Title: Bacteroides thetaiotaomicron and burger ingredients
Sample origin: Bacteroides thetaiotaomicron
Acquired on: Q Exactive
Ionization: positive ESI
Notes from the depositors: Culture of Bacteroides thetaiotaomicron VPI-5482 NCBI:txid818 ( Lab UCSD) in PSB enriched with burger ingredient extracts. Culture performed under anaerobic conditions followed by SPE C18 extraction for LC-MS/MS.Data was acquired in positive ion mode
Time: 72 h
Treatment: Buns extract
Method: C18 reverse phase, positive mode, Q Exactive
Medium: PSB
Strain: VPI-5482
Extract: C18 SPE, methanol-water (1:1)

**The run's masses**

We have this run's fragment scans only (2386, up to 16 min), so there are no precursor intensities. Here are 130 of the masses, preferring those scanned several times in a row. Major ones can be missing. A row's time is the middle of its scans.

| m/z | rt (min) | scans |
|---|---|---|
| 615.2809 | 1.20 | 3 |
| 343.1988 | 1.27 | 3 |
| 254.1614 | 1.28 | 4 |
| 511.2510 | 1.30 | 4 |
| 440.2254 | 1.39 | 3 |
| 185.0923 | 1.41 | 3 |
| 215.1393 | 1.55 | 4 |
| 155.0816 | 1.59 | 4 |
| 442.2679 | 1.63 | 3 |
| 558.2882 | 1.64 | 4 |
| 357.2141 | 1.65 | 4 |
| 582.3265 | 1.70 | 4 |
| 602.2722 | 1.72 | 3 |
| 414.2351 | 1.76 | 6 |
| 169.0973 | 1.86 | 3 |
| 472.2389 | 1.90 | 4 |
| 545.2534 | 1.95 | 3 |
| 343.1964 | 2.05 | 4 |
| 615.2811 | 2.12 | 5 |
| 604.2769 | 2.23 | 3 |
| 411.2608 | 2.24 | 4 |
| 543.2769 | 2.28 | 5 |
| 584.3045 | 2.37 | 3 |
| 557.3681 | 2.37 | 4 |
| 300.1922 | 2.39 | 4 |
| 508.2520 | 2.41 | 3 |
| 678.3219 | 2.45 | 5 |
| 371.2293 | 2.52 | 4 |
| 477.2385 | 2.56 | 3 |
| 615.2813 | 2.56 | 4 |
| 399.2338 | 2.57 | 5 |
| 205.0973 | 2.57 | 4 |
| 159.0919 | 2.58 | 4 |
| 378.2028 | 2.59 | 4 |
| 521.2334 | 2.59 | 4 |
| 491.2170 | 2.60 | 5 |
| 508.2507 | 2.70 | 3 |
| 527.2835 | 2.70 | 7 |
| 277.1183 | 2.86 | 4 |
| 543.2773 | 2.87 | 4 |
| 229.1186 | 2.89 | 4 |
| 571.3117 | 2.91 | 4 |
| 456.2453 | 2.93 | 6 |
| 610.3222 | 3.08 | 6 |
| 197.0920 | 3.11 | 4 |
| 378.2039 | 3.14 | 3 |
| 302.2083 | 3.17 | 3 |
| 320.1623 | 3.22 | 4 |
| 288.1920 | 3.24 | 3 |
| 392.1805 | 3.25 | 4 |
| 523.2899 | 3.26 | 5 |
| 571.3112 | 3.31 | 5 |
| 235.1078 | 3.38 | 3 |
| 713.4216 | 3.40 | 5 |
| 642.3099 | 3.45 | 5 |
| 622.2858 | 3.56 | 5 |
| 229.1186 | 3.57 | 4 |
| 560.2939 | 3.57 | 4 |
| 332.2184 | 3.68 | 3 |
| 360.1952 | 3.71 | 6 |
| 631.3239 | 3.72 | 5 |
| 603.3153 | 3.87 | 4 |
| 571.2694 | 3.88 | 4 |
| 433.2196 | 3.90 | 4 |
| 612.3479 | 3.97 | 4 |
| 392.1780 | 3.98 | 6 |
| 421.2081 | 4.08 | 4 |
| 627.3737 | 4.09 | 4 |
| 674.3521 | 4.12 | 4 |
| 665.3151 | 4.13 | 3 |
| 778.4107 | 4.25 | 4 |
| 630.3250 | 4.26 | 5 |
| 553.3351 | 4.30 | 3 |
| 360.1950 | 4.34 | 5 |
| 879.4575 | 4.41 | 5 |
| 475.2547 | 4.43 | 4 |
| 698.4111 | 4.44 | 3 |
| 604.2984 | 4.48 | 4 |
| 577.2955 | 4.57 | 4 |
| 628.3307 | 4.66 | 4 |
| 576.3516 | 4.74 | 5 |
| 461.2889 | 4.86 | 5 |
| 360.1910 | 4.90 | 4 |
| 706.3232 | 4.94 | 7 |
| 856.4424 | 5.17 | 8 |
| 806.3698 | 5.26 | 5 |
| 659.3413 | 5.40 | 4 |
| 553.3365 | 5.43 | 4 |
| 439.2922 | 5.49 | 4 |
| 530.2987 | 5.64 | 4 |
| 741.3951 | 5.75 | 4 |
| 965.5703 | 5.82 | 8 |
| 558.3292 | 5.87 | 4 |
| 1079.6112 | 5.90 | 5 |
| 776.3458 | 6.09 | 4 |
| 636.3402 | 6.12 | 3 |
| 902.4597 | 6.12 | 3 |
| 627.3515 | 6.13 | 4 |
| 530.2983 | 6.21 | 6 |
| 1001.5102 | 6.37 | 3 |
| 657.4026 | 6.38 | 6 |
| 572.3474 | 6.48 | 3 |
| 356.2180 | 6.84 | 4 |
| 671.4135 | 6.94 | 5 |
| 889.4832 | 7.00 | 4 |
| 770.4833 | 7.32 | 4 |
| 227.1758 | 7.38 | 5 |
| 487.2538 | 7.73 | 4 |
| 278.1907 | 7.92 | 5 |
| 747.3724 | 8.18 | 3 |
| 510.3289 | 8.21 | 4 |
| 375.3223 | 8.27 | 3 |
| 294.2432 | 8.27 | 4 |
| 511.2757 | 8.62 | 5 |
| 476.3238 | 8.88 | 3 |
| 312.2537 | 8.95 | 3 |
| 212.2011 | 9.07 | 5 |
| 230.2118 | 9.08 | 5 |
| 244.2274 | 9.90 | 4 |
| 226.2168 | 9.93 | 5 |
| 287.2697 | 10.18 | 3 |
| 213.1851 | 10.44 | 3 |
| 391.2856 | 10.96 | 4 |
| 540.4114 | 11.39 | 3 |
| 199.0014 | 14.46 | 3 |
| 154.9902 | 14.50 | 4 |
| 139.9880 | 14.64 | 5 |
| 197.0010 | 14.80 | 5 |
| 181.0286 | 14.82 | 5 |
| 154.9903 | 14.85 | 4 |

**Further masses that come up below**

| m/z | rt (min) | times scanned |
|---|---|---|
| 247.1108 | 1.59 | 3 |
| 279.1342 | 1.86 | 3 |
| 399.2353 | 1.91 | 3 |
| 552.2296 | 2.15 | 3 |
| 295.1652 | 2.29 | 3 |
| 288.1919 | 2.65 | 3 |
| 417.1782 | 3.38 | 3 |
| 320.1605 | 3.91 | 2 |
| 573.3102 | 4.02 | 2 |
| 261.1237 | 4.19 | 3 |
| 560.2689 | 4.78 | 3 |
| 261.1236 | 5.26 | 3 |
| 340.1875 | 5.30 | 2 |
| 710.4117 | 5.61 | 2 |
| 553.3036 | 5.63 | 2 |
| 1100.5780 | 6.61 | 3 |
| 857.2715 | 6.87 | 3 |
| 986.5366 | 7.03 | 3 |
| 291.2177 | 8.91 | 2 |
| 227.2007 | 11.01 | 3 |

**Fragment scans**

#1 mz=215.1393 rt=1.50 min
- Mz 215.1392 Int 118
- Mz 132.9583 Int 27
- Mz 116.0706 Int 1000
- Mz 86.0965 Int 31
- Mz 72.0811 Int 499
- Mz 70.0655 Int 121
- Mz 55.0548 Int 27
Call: Valylproline, C10H18N2O3, [M+H]+, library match (level 2). SMILES CC(C)C(N)C(=O)N1CCCC1C(=O)O. Compound class: Organic acids and derivatives > Carboxylic acids and derivatives.
Peak assignments:
  215.1392: C10H19N2O3+ (precursor)
  116.0706: C5H10NO2+ from *N1CCCC1C(=O)O
  86.0965: C5H12N+
  72.0811: C4H10N+ valine immonium
  70.0655: C4H8N+ pyrrolinium (proline/pyrrolidine immonium)
  55.0548: C4H7+

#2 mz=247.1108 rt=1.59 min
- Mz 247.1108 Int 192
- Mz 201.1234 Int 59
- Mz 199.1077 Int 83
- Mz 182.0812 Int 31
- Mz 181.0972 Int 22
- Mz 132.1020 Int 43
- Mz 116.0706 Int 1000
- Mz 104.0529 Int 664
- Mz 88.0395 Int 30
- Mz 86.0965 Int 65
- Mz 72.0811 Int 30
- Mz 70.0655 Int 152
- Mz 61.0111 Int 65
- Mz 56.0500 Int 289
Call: [M+H]+ of C10H18N2O3S; probably Methionylproline, CSCCC(N)C(=O)N1CCCC1C(=O)O or a near isomer. Likely class: Carboxylic acids and derivatives.
Peak assignments:
  247.1108: C10H19N2O3S+ (precursor)
  201.1234: C9H17N2O3+
  199.1077: C9H15N2O3+
  132.1020: C6H14NO2+
  116.0706: C5H10NO2+
  104.0529: C4H10NS+
  86.0965: C5H12N+
  70.0655: C4H8N+
  61.0111: C2H5S+
  56.0500: C3H6N+

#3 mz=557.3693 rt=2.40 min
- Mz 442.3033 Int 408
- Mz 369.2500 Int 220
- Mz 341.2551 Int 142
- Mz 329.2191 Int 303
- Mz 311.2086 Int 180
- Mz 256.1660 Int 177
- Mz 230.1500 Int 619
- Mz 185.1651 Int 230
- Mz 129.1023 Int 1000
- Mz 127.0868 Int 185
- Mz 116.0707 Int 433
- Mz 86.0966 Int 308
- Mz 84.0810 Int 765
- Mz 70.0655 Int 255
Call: [M+H]+ of C26H48N6O7; a weak lead is CCC(C)C(NC(=O)C(NC(=O)C(CCCCN)NC(=O)C(N)C(C)O)C(C)C)C(=O)N1CCCC1C(=O)O or something close to it.
Peak assignments:
  442.3033: C21H40N5O5+
  369.2500: C18H33N4O4+
  341.2551: C17H33N4O3+
  329.2191: C15H29N4O4+
  311.2086: C15H27N4O3+
  256.1660: C12H22N3O3+
  230.1500: C10H20N3O3+
  185.1651: C10H21N2O+
  129.1023: C6H13N2O+
  127.0868: C6H11N2O+
  116.0707: C5H10NO2+
  86.0966: C5H12N+
  84.0810: C5H10N+
  70.0655: C4H8N+
Possible structures for C26H48N6O7 [M+H]+ (probability):
  CCC(C)C(NC(=O)C(NC(=O)C(CCCCN)NC(=O)C(N)C(C)O)C(C)C)C(=O)N1CCCC1C(=O)O 0.14
  none of these 0.86

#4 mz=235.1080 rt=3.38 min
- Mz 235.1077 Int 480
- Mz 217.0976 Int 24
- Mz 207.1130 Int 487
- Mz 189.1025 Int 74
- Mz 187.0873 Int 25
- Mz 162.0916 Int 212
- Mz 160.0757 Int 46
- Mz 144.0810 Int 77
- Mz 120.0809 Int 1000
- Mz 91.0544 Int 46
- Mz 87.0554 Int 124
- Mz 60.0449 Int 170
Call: [M+H]+ of C12H14N2O3; a weak lead is CYCLO(-PHE-SER), O=C1NC(Cc2ccccc2)C(=O)NC1CO or something close to it. Likely class: Carboxylic acids and derivatives.
Peak assignments:
  235.1077: C12H15N2O3+ (precursor)
  207.1130: C11H15N2O2+
  189.1025: C11H13N2O+
  162.0916: C10H12NO+
  160.0757: C10H10NO+
  144.0810: C10H10N+
  120.0809: C8H10N+
  91.0544: C7H7+
  87.0554: C3H7N2O+
  60.0449: C2H6NO+

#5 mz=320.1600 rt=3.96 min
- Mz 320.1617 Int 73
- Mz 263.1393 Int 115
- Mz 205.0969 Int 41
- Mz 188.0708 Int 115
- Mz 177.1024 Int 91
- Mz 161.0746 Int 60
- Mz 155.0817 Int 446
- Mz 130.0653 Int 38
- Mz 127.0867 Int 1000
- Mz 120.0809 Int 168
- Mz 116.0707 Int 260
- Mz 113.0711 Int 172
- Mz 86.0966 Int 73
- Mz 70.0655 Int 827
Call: [M+H]+ of C16H21N3O4; a weak lead is Gly-Phe-Pro, NCC(=O)NC(Cc1ccccc1)C(=O)N1CCCC1C(=O)O or something close to it. Likely class: Carboxylic acids and derivatives.
Peak assignments:
  320.1617: C16H22N3O4+ (precursor)
  263.1393: C14H19N2O3+
  205.0969: C11H13N2O2+
  188.0708: C11H10NO2+
  177.1024: C10H13N2O+
  155.0817: C7H11N2O2+
  127.0867: C6H11N2O+
  120.0809: C8H10N+
  116.0707: C5H10NO2+
  113.0711: C5H9N2O+
  86.0966: C5H12N+
  70.0655: C4H8N+
Possible structures for C16H21N3O4 [M+H]+ (probability):
  Gly-Phe-Pro, NCC(=O)NC(Cc1ccccc1)C(=O)N1CCCC1C(=O)O 0.34
  Gly-Pro-Phe, NCC(=O)N1CCCC1C(=O)NC(Cc1ccccc1)C(=O)O 0.15
  none of these 0.51

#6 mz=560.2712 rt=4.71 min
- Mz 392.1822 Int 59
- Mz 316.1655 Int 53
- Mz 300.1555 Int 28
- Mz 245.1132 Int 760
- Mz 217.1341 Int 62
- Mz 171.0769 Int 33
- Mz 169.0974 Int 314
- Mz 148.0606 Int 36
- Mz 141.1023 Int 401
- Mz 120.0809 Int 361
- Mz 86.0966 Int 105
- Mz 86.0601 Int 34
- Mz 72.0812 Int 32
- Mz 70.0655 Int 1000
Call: [M+H]+ of C27H37N5O8; probably CC(N)C(=O)N1CCCC1C(=O)NC(Cc1ccccc1)C(=O)N1CCCC1C(=O)NC(CCC(=O)O)C(=O)O or a near isomer. Likely class: Polypeptides.
Peak assignments:
  392.1822: C19H26N3O6+
  316.1655: C17H22N3O3+
  245.1132: C10H17N2O5+
  217.1341: C13H17N2O+
  169.0974: C8H13N2O2+
  141.1023: C7H13N2O+
  120.0809: C8H10N+
  86.0966: C5H12N+
  70.0655: C4H8N+

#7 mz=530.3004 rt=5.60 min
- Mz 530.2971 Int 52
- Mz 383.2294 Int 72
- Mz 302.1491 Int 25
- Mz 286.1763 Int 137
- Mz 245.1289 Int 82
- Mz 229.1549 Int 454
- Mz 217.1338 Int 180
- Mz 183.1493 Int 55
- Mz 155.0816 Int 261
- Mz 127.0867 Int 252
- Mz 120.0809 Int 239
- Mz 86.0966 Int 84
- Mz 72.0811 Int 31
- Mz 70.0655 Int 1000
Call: [M+H]+ of C27H39N5O6; a weak lead is CCC(C)C(NC(=O)C1CCCN1C(=O)CNC(=O)C1CCCN1C(=O)C(N)Cc1ccccc1)C(=O)O or something close to it. Likely class: Polypeptides.
Peak assignments:
  530.2971: C27H40N5O6+ (precursor)
  383.2294: C18H31N4O5+
  286.1763: C13H24N3O4+
  245.1289: C14H17N2O2+
  229.1549: C11H21N2O3+
  217.1338: C13H17N2O+
  183.1493: C10H19N2O+
  155.0816: C7H11N2O2+
  127.0867: C6H11N2O+
  120.0809: C8H10N+
  86.0966: C5H12N+
  70.0655: C4H8N+
Possible structures for C27H39N5O6 [M+H]+ (probability):
  CCC(C)C(NC(=O)C1CCCN1C(=O)CNC(=O)C1CCCN1C(=O)C(N)Cc1ccccc1)C(=O)O 0.40
  CC(C)CC(NC(=O)C1CCCN1C(=O)CNC(=O)C1CCCN1C(=O)C(N)Cc1ccccc1)C(=O)O (in silico) 0.04
  none of these 0.56

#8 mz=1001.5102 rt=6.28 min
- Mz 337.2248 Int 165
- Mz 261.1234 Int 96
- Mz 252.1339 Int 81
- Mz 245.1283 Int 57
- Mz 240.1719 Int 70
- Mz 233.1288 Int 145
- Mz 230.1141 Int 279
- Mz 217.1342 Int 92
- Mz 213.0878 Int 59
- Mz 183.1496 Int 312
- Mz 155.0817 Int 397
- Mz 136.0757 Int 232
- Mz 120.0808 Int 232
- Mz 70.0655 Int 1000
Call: [M+H]+ of C50H68N10O12; a weak lead is CCC(C)C(NC(=O)C1CCCN1C(=O)CNC(=O)C1CCCN1C(=O)C(Cc1ccccc1)NC(=O)C1CCCN1C(=O)C(N)Cc1ccc(O)cc1)C(=O)N1CCCC1C(=O)NC(CC(N)=O)C(=O)O or something close to it.
Peak assignments:
  337.2248: C17H29N4O3+
  261.1234: C14H17N2O3+
  252.1339: C12H18N3O3+
  245.1283: C14H17N2O2+
  233.1288: C13H17N2O2+
  230.1141: C9H16N3O4+
  217.1342: C13H17N2O+
  183.1496: C10H19N2O+
  155.0817: C7H11N2O2+
  136.0757: C8H10NO+
  120.0808: C8H10N+
  70.0655: C4H8N+
Possible structures for C50H68N10O12 [M+H]+ (probability):
  CCC(C)C(NC(=O)C1CCCN1C(=O)CNC(=O)C1CCCN1C(=O)C(Cc1ccccc1)NC(=O)C1CCCN1C(=O)C(N)Cc1ccc(O)cc1)C(=O)N1CCCC1C(=O)NC(CC(N)=O)C(=O)O 0.41
  none of these 0.59

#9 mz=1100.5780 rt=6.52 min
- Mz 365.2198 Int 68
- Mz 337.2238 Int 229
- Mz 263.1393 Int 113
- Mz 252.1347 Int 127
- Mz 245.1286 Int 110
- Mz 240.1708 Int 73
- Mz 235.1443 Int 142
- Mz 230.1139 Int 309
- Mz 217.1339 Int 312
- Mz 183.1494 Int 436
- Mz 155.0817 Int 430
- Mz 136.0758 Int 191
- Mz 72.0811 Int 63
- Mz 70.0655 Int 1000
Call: [M+H]+ of C55H77N11O13; a weak lead is CCC(C)C(NC(=O)C1CCCN1C(=O)CNC(=O)C1CCCN1C(=O)C(Cc1ccccc1)NC(=O)C1CCCN1C(=O)C(Cc1ccc(O)cc1)NC(=O)C(N)C(C)C)C(=O)N1CCCC1C(=O)NC(CC(N)=O)C(=O)O or something close to it. Likely class: Carboxylic acids and derivatives.
Peak assignments:
  337.2238: C17H29N4O3+
  263.1393: C14H19N2O3+
  252.1347: C12H18N3O3+
  245.1286: C14H17N2O2+
  240.1708: C12H22N3O2+
  235.1443: C13H19N2O2+
  230.1139: C9H16N3O4+
  217.1339: C13H17N2O+
  183.1494: C10H19N2O+
  155.0817: C7H11N2O2+
  136.0758: C8H10NO+
  72.0811: C4H10N+
  70.0655: C4H8N+

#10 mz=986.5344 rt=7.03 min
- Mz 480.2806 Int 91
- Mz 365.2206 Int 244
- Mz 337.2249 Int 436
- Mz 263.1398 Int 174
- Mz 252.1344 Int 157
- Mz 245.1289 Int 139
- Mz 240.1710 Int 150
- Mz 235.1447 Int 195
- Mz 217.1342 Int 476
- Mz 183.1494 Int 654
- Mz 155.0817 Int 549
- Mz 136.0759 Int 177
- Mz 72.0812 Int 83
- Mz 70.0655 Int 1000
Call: [M+H]+ of C51H71N9O11; a weak lead is CCC(C)C(NC(=O)C1CCCN1C(=O)CNC(=O)C1CCCN1C(=O)C(Cc1ccccc1)NC(=O)C1CCCN1C(=O)C(Cc1ccc(O)cc1)NC(=O)C(N)C(C)C)C(=O)N1CCCC1C(=O)O or something close to it.
Peak assignments:
  365.2206: C19H25N8+
  263.1398: C14H19N2O3+
  252.1344: C12H18N3O3+
  245.1289: C14H17N2O2+
  240.1710: C12H22N3O2+
  235.1447: C13H19N2O2+
  217.1342: C13H17N2O+
  183.1494: C10H19N2O+
  155.0817: C7H11N2O2+
  136.0759: C8H10NO+
  72.0812: C4H10N+
  70.0655: C4H8N+
Possible structures for C51H71N9O11 [M+H]+ (probability):
  CCC(C)C(NC(=O)C1CCCN1C(=O)CNC(=O)C1CCCN1C(=O)C(Cc1ccccc1)NC(=O)C1CCCN1C(=O)C(Cc1ccc(O)cc1)NC(=O)C(N)C(C)C)C(=O)N1CCCC1C(=O)O 0.35
  none of these 0.65

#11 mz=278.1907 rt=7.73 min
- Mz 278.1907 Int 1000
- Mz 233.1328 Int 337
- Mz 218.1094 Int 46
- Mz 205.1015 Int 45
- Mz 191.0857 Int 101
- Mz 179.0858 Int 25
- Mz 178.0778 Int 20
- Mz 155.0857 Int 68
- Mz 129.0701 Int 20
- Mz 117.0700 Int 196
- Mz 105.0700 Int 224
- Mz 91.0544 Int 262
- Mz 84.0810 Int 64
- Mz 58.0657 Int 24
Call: Putatively Amitriptyline (C20H23N, [M+H]+): CN(C)CCC=C1c2ccccc2CCc2ccccc21. Compound class: Benzenoids / Dibenzocycloheptenes.
Peak assignments:
  278.1907: C20H24N+ (precursor)
  233.1328: C18H17+
  218.1094: C17H14+•
  205.1015: C16H13+ from *C=C1c2ccccc2CCc2ccccc21
  191.0857: C15H11+
  179.0858: C14H11+
  155.0857: C12H11+
  129.0701: C10H9+
  117.0700: C9H9+
  105.0700: C8H9+
  91.0544: C7H7+ benzyl/tropylium
  84.0810: C5H10N+
  58.0657: C3H8N+ dimethyliminium

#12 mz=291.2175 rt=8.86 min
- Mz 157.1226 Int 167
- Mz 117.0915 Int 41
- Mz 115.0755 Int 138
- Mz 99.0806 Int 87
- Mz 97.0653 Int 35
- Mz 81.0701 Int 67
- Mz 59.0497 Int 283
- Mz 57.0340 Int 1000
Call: [M+H]+ of C15H30O5; a weak lead is C=CCOCC(C)OCC(C)OCC(C)OCC(C)O or something close to it.
Peak assignments:
  157.1226: C9H17O2+
  117.0915: C6H13O2+
  115.0755: C6H11O2+
  99.0806: C6H11O+
  81.0701: C6H9+
  59.0497: C3H7O+
  57.0340: C3H5O+
Possible structures for C15H30O5 [M+H]+ (probability):
  C=CCOCC(C)OCC(C)OCC(C)OCC(C)O 0.40
  2-[2-[2-(2-prop-2-enoxypropoxy)propoxy]propoxy]propan-1-ol, C=CCOC(C)COC(C)COC(C)COC(C)CO 0.18
  none of these 0.42

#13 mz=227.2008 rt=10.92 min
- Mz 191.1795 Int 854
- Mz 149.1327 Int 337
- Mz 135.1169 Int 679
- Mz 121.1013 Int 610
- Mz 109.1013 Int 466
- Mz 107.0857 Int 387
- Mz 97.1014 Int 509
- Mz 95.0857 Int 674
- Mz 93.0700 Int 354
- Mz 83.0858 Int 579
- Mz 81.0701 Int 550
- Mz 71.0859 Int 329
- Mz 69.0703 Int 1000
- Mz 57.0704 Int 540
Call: FA 14:1, C14H26O2, [M+H]+ (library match). Belongs to fatty acid.
Peak assignments:
  191.1795: C14H23+
  149.1327: C11H17+
  121.1013: C9H13+
  109.1013: C8H13+
  107.0857: C8H11+
  97.1014: C7H13+
  95.0857: C7H11+
  93.0700: C7H9+
  83.0858: C6H11+
  81.0701: C6H9+
  71.0859: C5H11+
  69.0703: C5H9+
  57.0704: C4H9+

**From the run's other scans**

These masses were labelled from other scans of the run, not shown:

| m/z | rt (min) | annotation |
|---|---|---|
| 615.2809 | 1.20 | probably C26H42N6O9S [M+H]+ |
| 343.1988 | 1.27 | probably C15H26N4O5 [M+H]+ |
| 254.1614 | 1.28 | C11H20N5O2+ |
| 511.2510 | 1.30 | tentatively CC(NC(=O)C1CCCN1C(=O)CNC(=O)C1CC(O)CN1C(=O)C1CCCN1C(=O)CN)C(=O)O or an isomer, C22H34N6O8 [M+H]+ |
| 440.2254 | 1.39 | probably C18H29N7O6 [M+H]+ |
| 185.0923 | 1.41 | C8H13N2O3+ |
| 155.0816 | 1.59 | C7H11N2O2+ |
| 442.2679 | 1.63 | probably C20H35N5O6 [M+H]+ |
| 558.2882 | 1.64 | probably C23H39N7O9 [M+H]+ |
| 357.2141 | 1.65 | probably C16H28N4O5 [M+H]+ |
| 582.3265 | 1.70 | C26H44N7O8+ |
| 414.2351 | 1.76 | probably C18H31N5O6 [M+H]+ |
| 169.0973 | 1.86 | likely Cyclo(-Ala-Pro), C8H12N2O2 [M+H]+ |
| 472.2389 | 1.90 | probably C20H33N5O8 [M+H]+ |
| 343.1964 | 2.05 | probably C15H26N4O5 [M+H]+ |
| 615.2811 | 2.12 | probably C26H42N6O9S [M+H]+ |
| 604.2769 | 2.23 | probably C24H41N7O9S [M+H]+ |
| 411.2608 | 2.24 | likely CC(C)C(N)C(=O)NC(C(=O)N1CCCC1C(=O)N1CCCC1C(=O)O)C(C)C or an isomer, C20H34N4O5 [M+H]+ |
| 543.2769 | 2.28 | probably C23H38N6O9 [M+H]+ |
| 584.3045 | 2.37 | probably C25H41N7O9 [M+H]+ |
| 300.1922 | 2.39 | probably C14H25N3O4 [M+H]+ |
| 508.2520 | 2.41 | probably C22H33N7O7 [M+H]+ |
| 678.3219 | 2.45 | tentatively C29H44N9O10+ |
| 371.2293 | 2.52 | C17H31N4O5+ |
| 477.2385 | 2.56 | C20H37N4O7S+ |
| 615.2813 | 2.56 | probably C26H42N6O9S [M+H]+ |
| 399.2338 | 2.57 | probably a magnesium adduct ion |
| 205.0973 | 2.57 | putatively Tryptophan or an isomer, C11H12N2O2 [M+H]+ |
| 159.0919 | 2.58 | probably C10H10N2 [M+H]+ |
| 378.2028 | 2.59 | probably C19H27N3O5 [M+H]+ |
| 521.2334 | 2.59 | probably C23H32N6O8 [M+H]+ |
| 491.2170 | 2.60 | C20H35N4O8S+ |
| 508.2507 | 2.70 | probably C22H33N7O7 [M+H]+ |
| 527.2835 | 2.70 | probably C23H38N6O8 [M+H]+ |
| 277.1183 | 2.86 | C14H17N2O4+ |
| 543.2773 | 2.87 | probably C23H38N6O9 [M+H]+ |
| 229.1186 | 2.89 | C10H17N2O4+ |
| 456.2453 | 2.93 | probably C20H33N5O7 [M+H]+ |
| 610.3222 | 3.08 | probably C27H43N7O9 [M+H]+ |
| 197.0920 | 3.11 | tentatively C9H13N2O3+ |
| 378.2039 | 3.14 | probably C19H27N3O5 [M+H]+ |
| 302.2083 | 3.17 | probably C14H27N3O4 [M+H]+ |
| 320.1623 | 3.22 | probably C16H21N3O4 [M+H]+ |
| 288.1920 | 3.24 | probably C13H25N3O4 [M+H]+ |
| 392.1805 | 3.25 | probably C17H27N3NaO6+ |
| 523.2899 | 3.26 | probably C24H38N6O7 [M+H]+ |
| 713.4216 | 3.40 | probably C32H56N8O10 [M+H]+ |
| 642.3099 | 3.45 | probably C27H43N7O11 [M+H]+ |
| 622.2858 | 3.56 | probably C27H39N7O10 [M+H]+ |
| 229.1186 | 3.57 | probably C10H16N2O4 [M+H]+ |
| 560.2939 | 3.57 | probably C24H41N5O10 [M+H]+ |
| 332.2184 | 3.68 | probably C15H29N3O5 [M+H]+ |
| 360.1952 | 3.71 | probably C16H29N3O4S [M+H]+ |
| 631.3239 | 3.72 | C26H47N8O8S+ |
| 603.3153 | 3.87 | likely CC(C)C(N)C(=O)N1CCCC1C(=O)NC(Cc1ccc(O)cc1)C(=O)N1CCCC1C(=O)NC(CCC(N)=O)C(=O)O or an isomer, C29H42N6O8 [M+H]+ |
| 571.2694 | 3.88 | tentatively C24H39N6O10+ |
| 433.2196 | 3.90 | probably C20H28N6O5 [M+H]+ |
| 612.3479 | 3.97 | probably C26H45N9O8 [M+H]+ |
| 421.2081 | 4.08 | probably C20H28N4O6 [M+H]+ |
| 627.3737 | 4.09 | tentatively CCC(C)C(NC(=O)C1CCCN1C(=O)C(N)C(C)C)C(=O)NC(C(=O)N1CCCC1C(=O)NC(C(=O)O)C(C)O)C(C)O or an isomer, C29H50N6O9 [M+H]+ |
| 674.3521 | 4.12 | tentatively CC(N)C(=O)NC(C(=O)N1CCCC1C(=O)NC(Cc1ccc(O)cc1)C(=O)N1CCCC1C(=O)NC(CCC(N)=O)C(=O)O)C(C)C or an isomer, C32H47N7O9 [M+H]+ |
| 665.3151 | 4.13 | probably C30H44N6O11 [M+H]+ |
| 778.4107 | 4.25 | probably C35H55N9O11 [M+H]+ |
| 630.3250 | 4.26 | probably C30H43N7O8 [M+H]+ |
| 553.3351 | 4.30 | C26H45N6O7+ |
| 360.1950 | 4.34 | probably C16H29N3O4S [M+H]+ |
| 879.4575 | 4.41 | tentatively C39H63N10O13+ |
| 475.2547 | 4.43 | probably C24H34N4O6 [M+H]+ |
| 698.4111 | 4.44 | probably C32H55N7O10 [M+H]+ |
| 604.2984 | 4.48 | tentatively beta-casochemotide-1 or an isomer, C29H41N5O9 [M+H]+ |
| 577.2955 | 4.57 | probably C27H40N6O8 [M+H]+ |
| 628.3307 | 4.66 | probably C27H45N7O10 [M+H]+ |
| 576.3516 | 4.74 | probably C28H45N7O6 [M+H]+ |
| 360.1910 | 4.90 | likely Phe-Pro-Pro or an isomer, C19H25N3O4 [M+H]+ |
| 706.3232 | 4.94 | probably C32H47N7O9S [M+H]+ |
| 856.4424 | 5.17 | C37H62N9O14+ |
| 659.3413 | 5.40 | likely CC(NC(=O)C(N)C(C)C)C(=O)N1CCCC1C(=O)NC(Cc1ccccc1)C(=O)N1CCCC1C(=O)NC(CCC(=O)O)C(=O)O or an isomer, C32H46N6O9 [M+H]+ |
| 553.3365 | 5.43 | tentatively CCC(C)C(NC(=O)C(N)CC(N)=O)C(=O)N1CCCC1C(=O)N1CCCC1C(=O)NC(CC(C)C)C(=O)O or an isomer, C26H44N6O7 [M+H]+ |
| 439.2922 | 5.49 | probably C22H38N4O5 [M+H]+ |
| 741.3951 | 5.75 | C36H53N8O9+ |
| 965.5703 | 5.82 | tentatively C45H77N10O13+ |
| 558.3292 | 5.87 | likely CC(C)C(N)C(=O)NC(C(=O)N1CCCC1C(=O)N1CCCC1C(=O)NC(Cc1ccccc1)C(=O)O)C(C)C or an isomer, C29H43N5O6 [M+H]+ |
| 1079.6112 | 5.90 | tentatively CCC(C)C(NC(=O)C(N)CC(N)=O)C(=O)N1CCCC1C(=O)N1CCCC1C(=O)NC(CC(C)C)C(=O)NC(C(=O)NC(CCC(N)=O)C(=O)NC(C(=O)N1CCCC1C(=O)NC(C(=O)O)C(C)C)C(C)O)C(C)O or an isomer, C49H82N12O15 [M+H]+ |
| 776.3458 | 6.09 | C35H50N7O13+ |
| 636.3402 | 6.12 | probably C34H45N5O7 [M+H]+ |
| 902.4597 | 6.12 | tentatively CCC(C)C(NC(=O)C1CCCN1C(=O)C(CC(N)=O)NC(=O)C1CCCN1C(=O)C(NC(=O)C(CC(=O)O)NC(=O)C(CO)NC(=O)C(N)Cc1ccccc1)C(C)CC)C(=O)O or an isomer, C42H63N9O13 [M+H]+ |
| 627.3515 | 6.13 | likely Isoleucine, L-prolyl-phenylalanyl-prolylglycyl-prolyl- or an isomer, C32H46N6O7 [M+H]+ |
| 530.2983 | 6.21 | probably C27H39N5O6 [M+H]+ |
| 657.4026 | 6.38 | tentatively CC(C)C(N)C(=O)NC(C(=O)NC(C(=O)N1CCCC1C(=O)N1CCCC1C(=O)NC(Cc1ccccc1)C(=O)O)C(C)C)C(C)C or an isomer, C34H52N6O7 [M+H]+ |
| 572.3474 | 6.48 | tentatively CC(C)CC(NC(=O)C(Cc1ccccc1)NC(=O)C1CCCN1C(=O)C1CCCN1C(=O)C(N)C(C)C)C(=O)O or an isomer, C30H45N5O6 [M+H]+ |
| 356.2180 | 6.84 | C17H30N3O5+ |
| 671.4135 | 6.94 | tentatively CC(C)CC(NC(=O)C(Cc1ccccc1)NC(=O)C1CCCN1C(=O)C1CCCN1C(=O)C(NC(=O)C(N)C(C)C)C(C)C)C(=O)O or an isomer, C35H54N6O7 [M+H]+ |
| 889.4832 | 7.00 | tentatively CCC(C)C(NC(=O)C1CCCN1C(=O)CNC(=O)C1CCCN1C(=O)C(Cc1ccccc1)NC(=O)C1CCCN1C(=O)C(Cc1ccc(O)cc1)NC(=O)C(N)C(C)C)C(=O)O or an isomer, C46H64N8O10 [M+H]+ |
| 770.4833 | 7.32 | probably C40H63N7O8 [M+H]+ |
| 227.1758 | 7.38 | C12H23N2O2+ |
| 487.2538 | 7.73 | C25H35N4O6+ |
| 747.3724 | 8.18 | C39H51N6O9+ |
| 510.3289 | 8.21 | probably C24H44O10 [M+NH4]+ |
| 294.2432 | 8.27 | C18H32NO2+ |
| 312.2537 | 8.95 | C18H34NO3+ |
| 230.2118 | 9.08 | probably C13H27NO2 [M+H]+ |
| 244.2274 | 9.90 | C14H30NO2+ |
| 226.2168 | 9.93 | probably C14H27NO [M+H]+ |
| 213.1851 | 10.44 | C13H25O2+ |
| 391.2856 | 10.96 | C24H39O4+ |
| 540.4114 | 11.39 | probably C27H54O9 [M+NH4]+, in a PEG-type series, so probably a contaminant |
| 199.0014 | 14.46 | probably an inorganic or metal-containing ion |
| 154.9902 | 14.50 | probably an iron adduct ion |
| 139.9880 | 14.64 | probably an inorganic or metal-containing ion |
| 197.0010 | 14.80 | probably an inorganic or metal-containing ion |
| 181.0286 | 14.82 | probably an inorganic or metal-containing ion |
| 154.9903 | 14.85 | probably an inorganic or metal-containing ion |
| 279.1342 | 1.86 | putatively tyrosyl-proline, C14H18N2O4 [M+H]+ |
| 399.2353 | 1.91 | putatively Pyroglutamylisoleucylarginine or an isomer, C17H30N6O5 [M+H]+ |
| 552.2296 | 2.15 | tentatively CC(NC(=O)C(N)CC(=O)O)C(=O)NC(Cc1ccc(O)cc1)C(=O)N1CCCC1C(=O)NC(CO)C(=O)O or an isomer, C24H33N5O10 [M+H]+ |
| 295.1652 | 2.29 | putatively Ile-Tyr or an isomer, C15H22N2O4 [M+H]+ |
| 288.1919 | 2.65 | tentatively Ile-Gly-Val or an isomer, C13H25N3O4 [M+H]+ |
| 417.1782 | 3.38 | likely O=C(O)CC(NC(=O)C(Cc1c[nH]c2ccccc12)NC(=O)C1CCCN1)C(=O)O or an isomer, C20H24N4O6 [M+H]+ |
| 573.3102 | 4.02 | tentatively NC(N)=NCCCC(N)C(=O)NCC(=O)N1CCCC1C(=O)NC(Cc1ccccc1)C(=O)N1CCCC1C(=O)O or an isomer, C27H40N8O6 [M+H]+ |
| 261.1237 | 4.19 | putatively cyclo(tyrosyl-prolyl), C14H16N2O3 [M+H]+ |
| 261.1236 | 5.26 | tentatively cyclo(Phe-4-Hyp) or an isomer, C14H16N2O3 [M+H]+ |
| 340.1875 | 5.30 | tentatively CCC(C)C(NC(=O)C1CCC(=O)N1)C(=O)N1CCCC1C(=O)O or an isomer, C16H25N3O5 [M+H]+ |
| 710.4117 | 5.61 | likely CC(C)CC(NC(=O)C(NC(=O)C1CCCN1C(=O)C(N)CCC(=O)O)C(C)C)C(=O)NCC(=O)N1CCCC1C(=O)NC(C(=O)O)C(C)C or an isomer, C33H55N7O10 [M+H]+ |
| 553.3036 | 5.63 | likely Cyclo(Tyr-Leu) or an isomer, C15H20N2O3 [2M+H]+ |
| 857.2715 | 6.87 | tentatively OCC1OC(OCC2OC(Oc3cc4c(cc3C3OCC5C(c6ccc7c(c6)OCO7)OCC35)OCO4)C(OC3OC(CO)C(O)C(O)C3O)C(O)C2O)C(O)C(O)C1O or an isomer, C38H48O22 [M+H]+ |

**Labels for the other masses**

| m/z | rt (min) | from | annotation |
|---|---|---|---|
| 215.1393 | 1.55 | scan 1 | putatively Valylproline, C10H18N2O3 [M+H]+ |
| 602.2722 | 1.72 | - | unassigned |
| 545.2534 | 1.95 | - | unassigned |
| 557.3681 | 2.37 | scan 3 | tentatively CCC(C)C(NC(=O)C(NC(=O)C(CCCCN)NC(=O)C(N)C(C)O)C(C)C)C(=O)N1CCCC1C(=O)O or an isomer, C26H48N6O7 [M+H]+ |
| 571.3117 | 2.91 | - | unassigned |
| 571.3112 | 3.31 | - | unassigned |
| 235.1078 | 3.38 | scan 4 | tentatively CYCLO(-PHE-SER) or an isomer, C12H14N2O3 [M+H]+ |
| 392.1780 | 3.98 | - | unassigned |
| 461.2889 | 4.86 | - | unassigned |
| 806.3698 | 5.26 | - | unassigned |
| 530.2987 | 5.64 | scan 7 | tentatively CCC(C)C(NC(=O)C1CCCN1C(=O)CNC(=O)C1CCCN1C(=O)C(N)Cc1ccccc1)C(=O)O or an isomer, C27H39N5O6 [M+H]+ |
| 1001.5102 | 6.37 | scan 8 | tentatively CCC(C)C(NC(=O)C1CCCN1C(=O)CNC(=O)C1CCCN1C(=O)C(Cc1ccccc1)NC(=O)C1CCCN1C(=O)C(N)Cc1ccc(O)cc1)C(=O)N1CCCC1C(=O)NC(CC(N)=O)C(=O)O or an isomer, C50H68N10O12 [M+H]+ |
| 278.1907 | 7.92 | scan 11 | putatively Amitriptyline, C20H23N [M+H]+ |
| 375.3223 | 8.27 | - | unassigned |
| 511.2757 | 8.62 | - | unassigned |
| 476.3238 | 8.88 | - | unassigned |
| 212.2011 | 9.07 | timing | probably [M+H-H2O]+ of the molecule that gives 230.2118 (C13H27NO2) |
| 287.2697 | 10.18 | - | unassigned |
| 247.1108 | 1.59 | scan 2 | likely Methionylproline or an isomer, C10H18N2O3S [M+H]+ |
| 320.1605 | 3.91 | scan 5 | tentatively Gly-Phe-Pro or an isomer, C16H21N3O4 [M+H]+ |
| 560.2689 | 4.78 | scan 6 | likely CC(N)C(=O)N1CCCC1C(=O)NC(Cc1ccccc1)C(=O)N1CCCC1C(=O)NC(CCC(=O)O)C(=O)O or an isomer, C27H37N5O8 [M+H]+ |
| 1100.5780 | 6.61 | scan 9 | tentatively CCC(C)C(NC(=O)C1CCCN1C(=O)CNC(=O)C1CCCN1C(=O)C(Cc1ccccc1)NC(=O)C1CCCN1C(=O)C(Cc1ccc(O)cc1)NC(=O)C(N)C(C)C)C(=O)N1CCCC1C(=O)NC(CC(N)=O)C(=O)O or an isomer, C55H77N11O13 [M+H]+ |
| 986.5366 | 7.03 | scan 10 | tentatively CCC(C)C(NC(=O)C1CCCN1C(=O)CNC(=O)C1CCCN1C(=O)C(Cc1ccccc1)NC(=O)C1CCCN1C(=O)C(Cc1ccc(O)cc1)NC(=O)C(N)C(C)C)C(=O)N1CCCC1C(=O)O or an isomer, C51H71N9O11 [M+H]+ |
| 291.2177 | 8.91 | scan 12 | tentatively C=CCOCC(C)OCC(C)OCC(C)OCC(C)O or an isomer, C15H30O5 [M+H]+, usually a lab contaminant |
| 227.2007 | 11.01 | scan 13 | putatively FA 14:1, C14H26O2 [M+H]+ |

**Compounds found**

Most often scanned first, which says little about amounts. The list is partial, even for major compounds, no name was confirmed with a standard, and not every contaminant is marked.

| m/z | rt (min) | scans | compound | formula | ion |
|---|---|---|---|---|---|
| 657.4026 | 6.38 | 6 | tentatively CC(C)C(N)C(=O)NC(C(=O)NC(C(=O)N1CCCC1C(=O)N1CCCC1C(=O)NC(Cc1ccccc1)C(=O)O)C(C)C)C(C)C or an isomer | C34H52N6O7 | [M+H]+ |
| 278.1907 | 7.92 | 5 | putatively Amitriptyline | C20H23N | [M+H]+ |
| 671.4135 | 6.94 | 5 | tentatively CC(C)CC(NC(=O)C(Cc1ccccc1)NC(=O)C1CCCN1C(=O)C1CCCN1C(=O)C(NC(=O)C(N)C(C)C)C(C)C)C(=O)O or an isomer | C35H54N6O7 | [M+H]+ |
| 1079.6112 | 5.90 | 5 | tentatively CCC(C)C(NC(=O)C(N)CC(N)=O)C(=O)N1CCCC1C(=O)N1CCCC1C(=O)NC(CC(C)C)C(=O)NC(C(=O)NC(CCC(N)=O)C(=O)NC(C(=O)N1CCCC1C(=O)NC(C(=O)O)C(C)C)C(C)O)C(C)O or an isomer | C49H82N12O15 | [M+H]+ |
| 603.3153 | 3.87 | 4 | likely CC(C)C(N)C(=O)N1CCCC1C(=O)NC(Cc1ccc(O)cc1)C(=O)N1CCCC1C(=O)NC(CCC(N)=O)C(=O)O or an isomer | C29H42N6O8 | [M+H]+ |
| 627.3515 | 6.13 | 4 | likely Isoleucine, L-prolyl-phenylalanyl-prolylglycyl-prolyl- or an isomer | C32H46N6O7 | [M+H]+ |
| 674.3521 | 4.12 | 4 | tentatively CC(N)C(=O)NC(C(=O)N1CCCC1C(=O)NC(Cc1ccc(O)cc1)C(=O)N1CCCC1C(=O)NC(CCC(N)=O)C(=O)O)C(C)C or an isomer | C32H47N7O9 | [M+H]+ |
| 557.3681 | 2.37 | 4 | tentatively CCC(C)C(NC(=O)C(NC(=O)C(CCCCN)NC(=O)C(N)C(C)O)C(C)C)C(=O)N1CCCC1C(=O)O or an isomer | C26H48N6O7 | [M+H]+ |
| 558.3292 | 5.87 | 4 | likely CC(C)C(N)C(=O)NC(C(=O)N1CCCC1C(=O)N1CCCC1C(=O)NC(Cc1ccccc1)C(=O)O)C(C)C or an isomer | C29H43N5O6 | [M+H]+ |
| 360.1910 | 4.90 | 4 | likely Phe-Pro-Pro or an isomer | C19H25N3O4 | [M+H]+ |
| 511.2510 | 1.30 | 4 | tentatively CC(NC(=O)C1CCCN1C(=O)CNC(=O)C1CC(O)CN1C(=O)C1CCCN1C(=O)CN)C(=O)O or an isomer | C22H34N6O8 | [M+H]+ |
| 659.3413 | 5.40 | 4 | likely CC(NC(=O)C(N)C(C)C)C(=O)N1CCCC1C(=O)NC(Cc1ccccc1)C(=O)N1CCCC1C(=O)NC(CCC(=O)O)C(=O)O or an isomer | C32H46N6O9 | [M+H]+ |
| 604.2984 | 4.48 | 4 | tentatively beta-casochemotide-1 or an isomer | C29H41N5O9 | [M+H]+ |
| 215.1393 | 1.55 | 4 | putatively Valylproline | C10H18N2O3 | [M+H]+ |
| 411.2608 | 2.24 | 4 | likely CC(C)C(N)C(=O)NC(C(=O)N1CCCC1C(=O)N1CCCC1C(=O)O)C(C)C or an isomer | C20H34N4O5 | [M+H]+ |
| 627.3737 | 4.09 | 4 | tentatively CCC(C)C(NC(=O)C1CCCN1C(=O)C(N)C(C)C)C(=O)NC(C(=O)N1CCCC1C(=O)NC(C(=O)O)C(C)O)C(C)O or an isomer | C29H50N6O9 | [M+H]+ |
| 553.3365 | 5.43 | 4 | tentatively CCC(C)C(NC(=O)C(N)CC(N)=O)C(=O)N1CCCC1C(=O)N1CCCC1C(=O)NC(CC(C)C)C(=O)O or an isomer | C26H44N6O7 | [M+H]+ |
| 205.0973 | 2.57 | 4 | putatively Tryptophan or an isomer | C11H12N2O2 | [M+H]+ |
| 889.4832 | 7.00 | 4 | tentatively CCC(C)C(NC(=O)C1CCCN1C(=O)CNC(=O)C1CCCN1C(=O)C(Cc1ccccc1)NC(=O)C1CCCN1C(=O)C(Cc1ccc(O)cc1)NC(=O)C(N)C(C)C)C(=O)O or an isomer | C46H64N8O10 | [M+H]+ |
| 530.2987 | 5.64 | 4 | tentatively CCC(C)C(NC(=O)C1CCCN1C(=O)CNC(=O)C1CCCN1C(=O)C(N)Cc1ccccc1)C(=O)O or an isomer | C27H39N5O6 | [M+H]+ |
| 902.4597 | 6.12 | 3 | tentatively CCC(C)C(NC(=O)C1CCCN1C(=O)C(CC(N)=O)NC(=O)C1CCCN1C(=O)C(NC(=O)C(CC(=O)O)NC(=O)C(CO)NC(=O)C(N)Cc1ccccc1)C(C)CC)C(=O)O or an isomer | C42H63N9O13 | [M+H]+ |
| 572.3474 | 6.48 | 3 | tentatively CC(C)CC(NC(=O)C(Cc1ccccc1)NC(=O)C1CCCN1C(=O)C1CCCN1C(=O)C(N)C(C)C)C(=O)O or an isomer | C30H45N5O6 | [M+H]+ |
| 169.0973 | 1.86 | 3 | likely Cyclo(-Ala-Pro) | C8H12N2O2 | [M+H]+ |
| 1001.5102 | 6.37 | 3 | tentatively CCC(C)C(NC(=O)C1CCCN1C(=O)CNC(=O)C1CCCN1C(=O)C(Cc1ccccc1)NC(=O)C1CCCN1C(=O)C(N)Cc1ccc(O)cc1)C(=O)N1CCCC1C(=O)NC(CC(N)=O)C(=O)O or an isomer | C50H68N10O12 | [M+H]+ |
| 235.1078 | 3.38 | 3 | tentatively CYCLO(-PHE-SER) or an isomer | C12H14N2O3 | [M+H]+ |
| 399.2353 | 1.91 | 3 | putatively Pyroglutamylisoleucylarginine or an isomer | C17H30N6O5 | [M+H]+ |
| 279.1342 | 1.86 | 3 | putatively tyrosyl-proline | C14H18N2O4 | [M+H]+ |
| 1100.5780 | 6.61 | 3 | tentatively CCC(C)C(NC(=O)C1CCCN1C(=O)CNC(=O)C1CCCN1C(=O)C(Cc1ccccc1)NC(=O)C1CCCN1C(=O)C(Cc1ccc(O)cc1)NC(=O)C(N)C(C)C)C(=O)N1CCCC1C(=O)NC(CC(N)=O)C(=O)O or an isomer | C55H77N11O13 | [M+H]+ |
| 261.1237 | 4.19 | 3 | putatively cyclo(tyrosyl-prolyl) | C14H16N2O3 | [M+H]+ |
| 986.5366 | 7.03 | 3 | tentatively CCC(C)C(NC(=O)C1CCCN1C(=O)CNC(=O)C1CCCN1C(=O)C(Cc1ccccc1)NC(=O)C1CCCN1C(=O)C(Cc1ccc(O)cc1)NC(=O)C(N)C(C)C)C(=O)N1CCCC1C(=O)O or an isomer | C51H71N9O11 | [M+H]+ |
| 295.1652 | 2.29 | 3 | putatively Ile-Tyr or an isomer | C15H22N2O4 | [M+H]+ |
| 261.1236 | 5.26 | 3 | tentatively cyclo(Phe-4-Hyp) or an isomer | C14H16N2O3 | [M+H]+ |
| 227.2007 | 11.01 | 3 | putatively FA 14:1 | C14H26O2 | [M+H]+ |
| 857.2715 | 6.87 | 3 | tentatively OCC1OC(OCC2OC(Oc3cc4c(cc3C3OCC5C(c6ccc7c(c6)OCO7)OCC35)OCO4)C(OC3OC(CO)C(O)C(O)C3O)C(O)C2O)C(O)C(O)C1O or an isomer | C38H48O22 | [M+H]+ |
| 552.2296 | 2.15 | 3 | tentatively CC(NC(=O)C(N)CC(=O)O)C(=O)NC(Cc1ccc(O)cc1)C(=O)N1CCCC1C(=O)NC(CO)C(=O)O or an isomer | C24H33N5O10 | [M+H]+ |
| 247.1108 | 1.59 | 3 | likely Methionylproline or an isomer | C10H18N2O3S | [M+H]+ |
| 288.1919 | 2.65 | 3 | tentatively Ile-Gly-Val or an isomer | C13H25N3O4 | [M+H]+ |
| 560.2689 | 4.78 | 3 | likely CC(N)C(=O)N1CCCC1C(=O)NC(Cc1ccccc1)C(=O)N1CCCC1C(=O)NC(CCC(=O)O)C(=O)O or an isomer | C27H37N5O8 | [M+H]+ |
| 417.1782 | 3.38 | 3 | likely O=C(O)CC(NC(=O)C(Cc1c[nH]c2ccccc12)NC(=O)C1CCCN1)C(=O)O or an isomer | C20H24N4O6 | [M+H]+ |
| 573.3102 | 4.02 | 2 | tentatively NC(N)=NCCCC(N)C(=O)NCC(=O)N1CCCC1C(=O)NC(Cc1ccccc1)C(=O)N1CCCC1C(=O)O or an isomer | C27H40N8O6 | [M+H]+ |
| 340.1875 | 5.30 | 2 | tentatively CCC(C)C(NC(=O)C1CCC(=O)N1)C(=O)N1CCCC1C(=O)O or an isomer | C16H25N3O5 | [M+H]+ |
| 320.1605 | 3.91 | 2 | tentatively Gly-Phe-Pro or an isomer | C16H21N3O4 | [M+H]+ |
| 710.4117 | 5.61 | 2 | likely CC(C)CC(NC(=O)C(NC(=O)C1CCCN1C(=O)C(N)CCC(=O)O)C(C)C)C(=O)NCC(=O)N1CCCC1C(=O)NC(C(=O)O)C(C)C or an isomer | C33H55N7O10 | [M+H]+ |
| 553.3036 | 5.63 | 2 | likely Cyclo(Tyr-Leu) or an isomer | C15H20N2O3 | [2M+H]+ |
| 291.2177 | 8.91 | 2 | tentatively C=CCOCC(C)OCC(C)OCC(C)OCC(C)O or an isomer, usually a lab contaminant | C15H30O5 | [M+H]+ |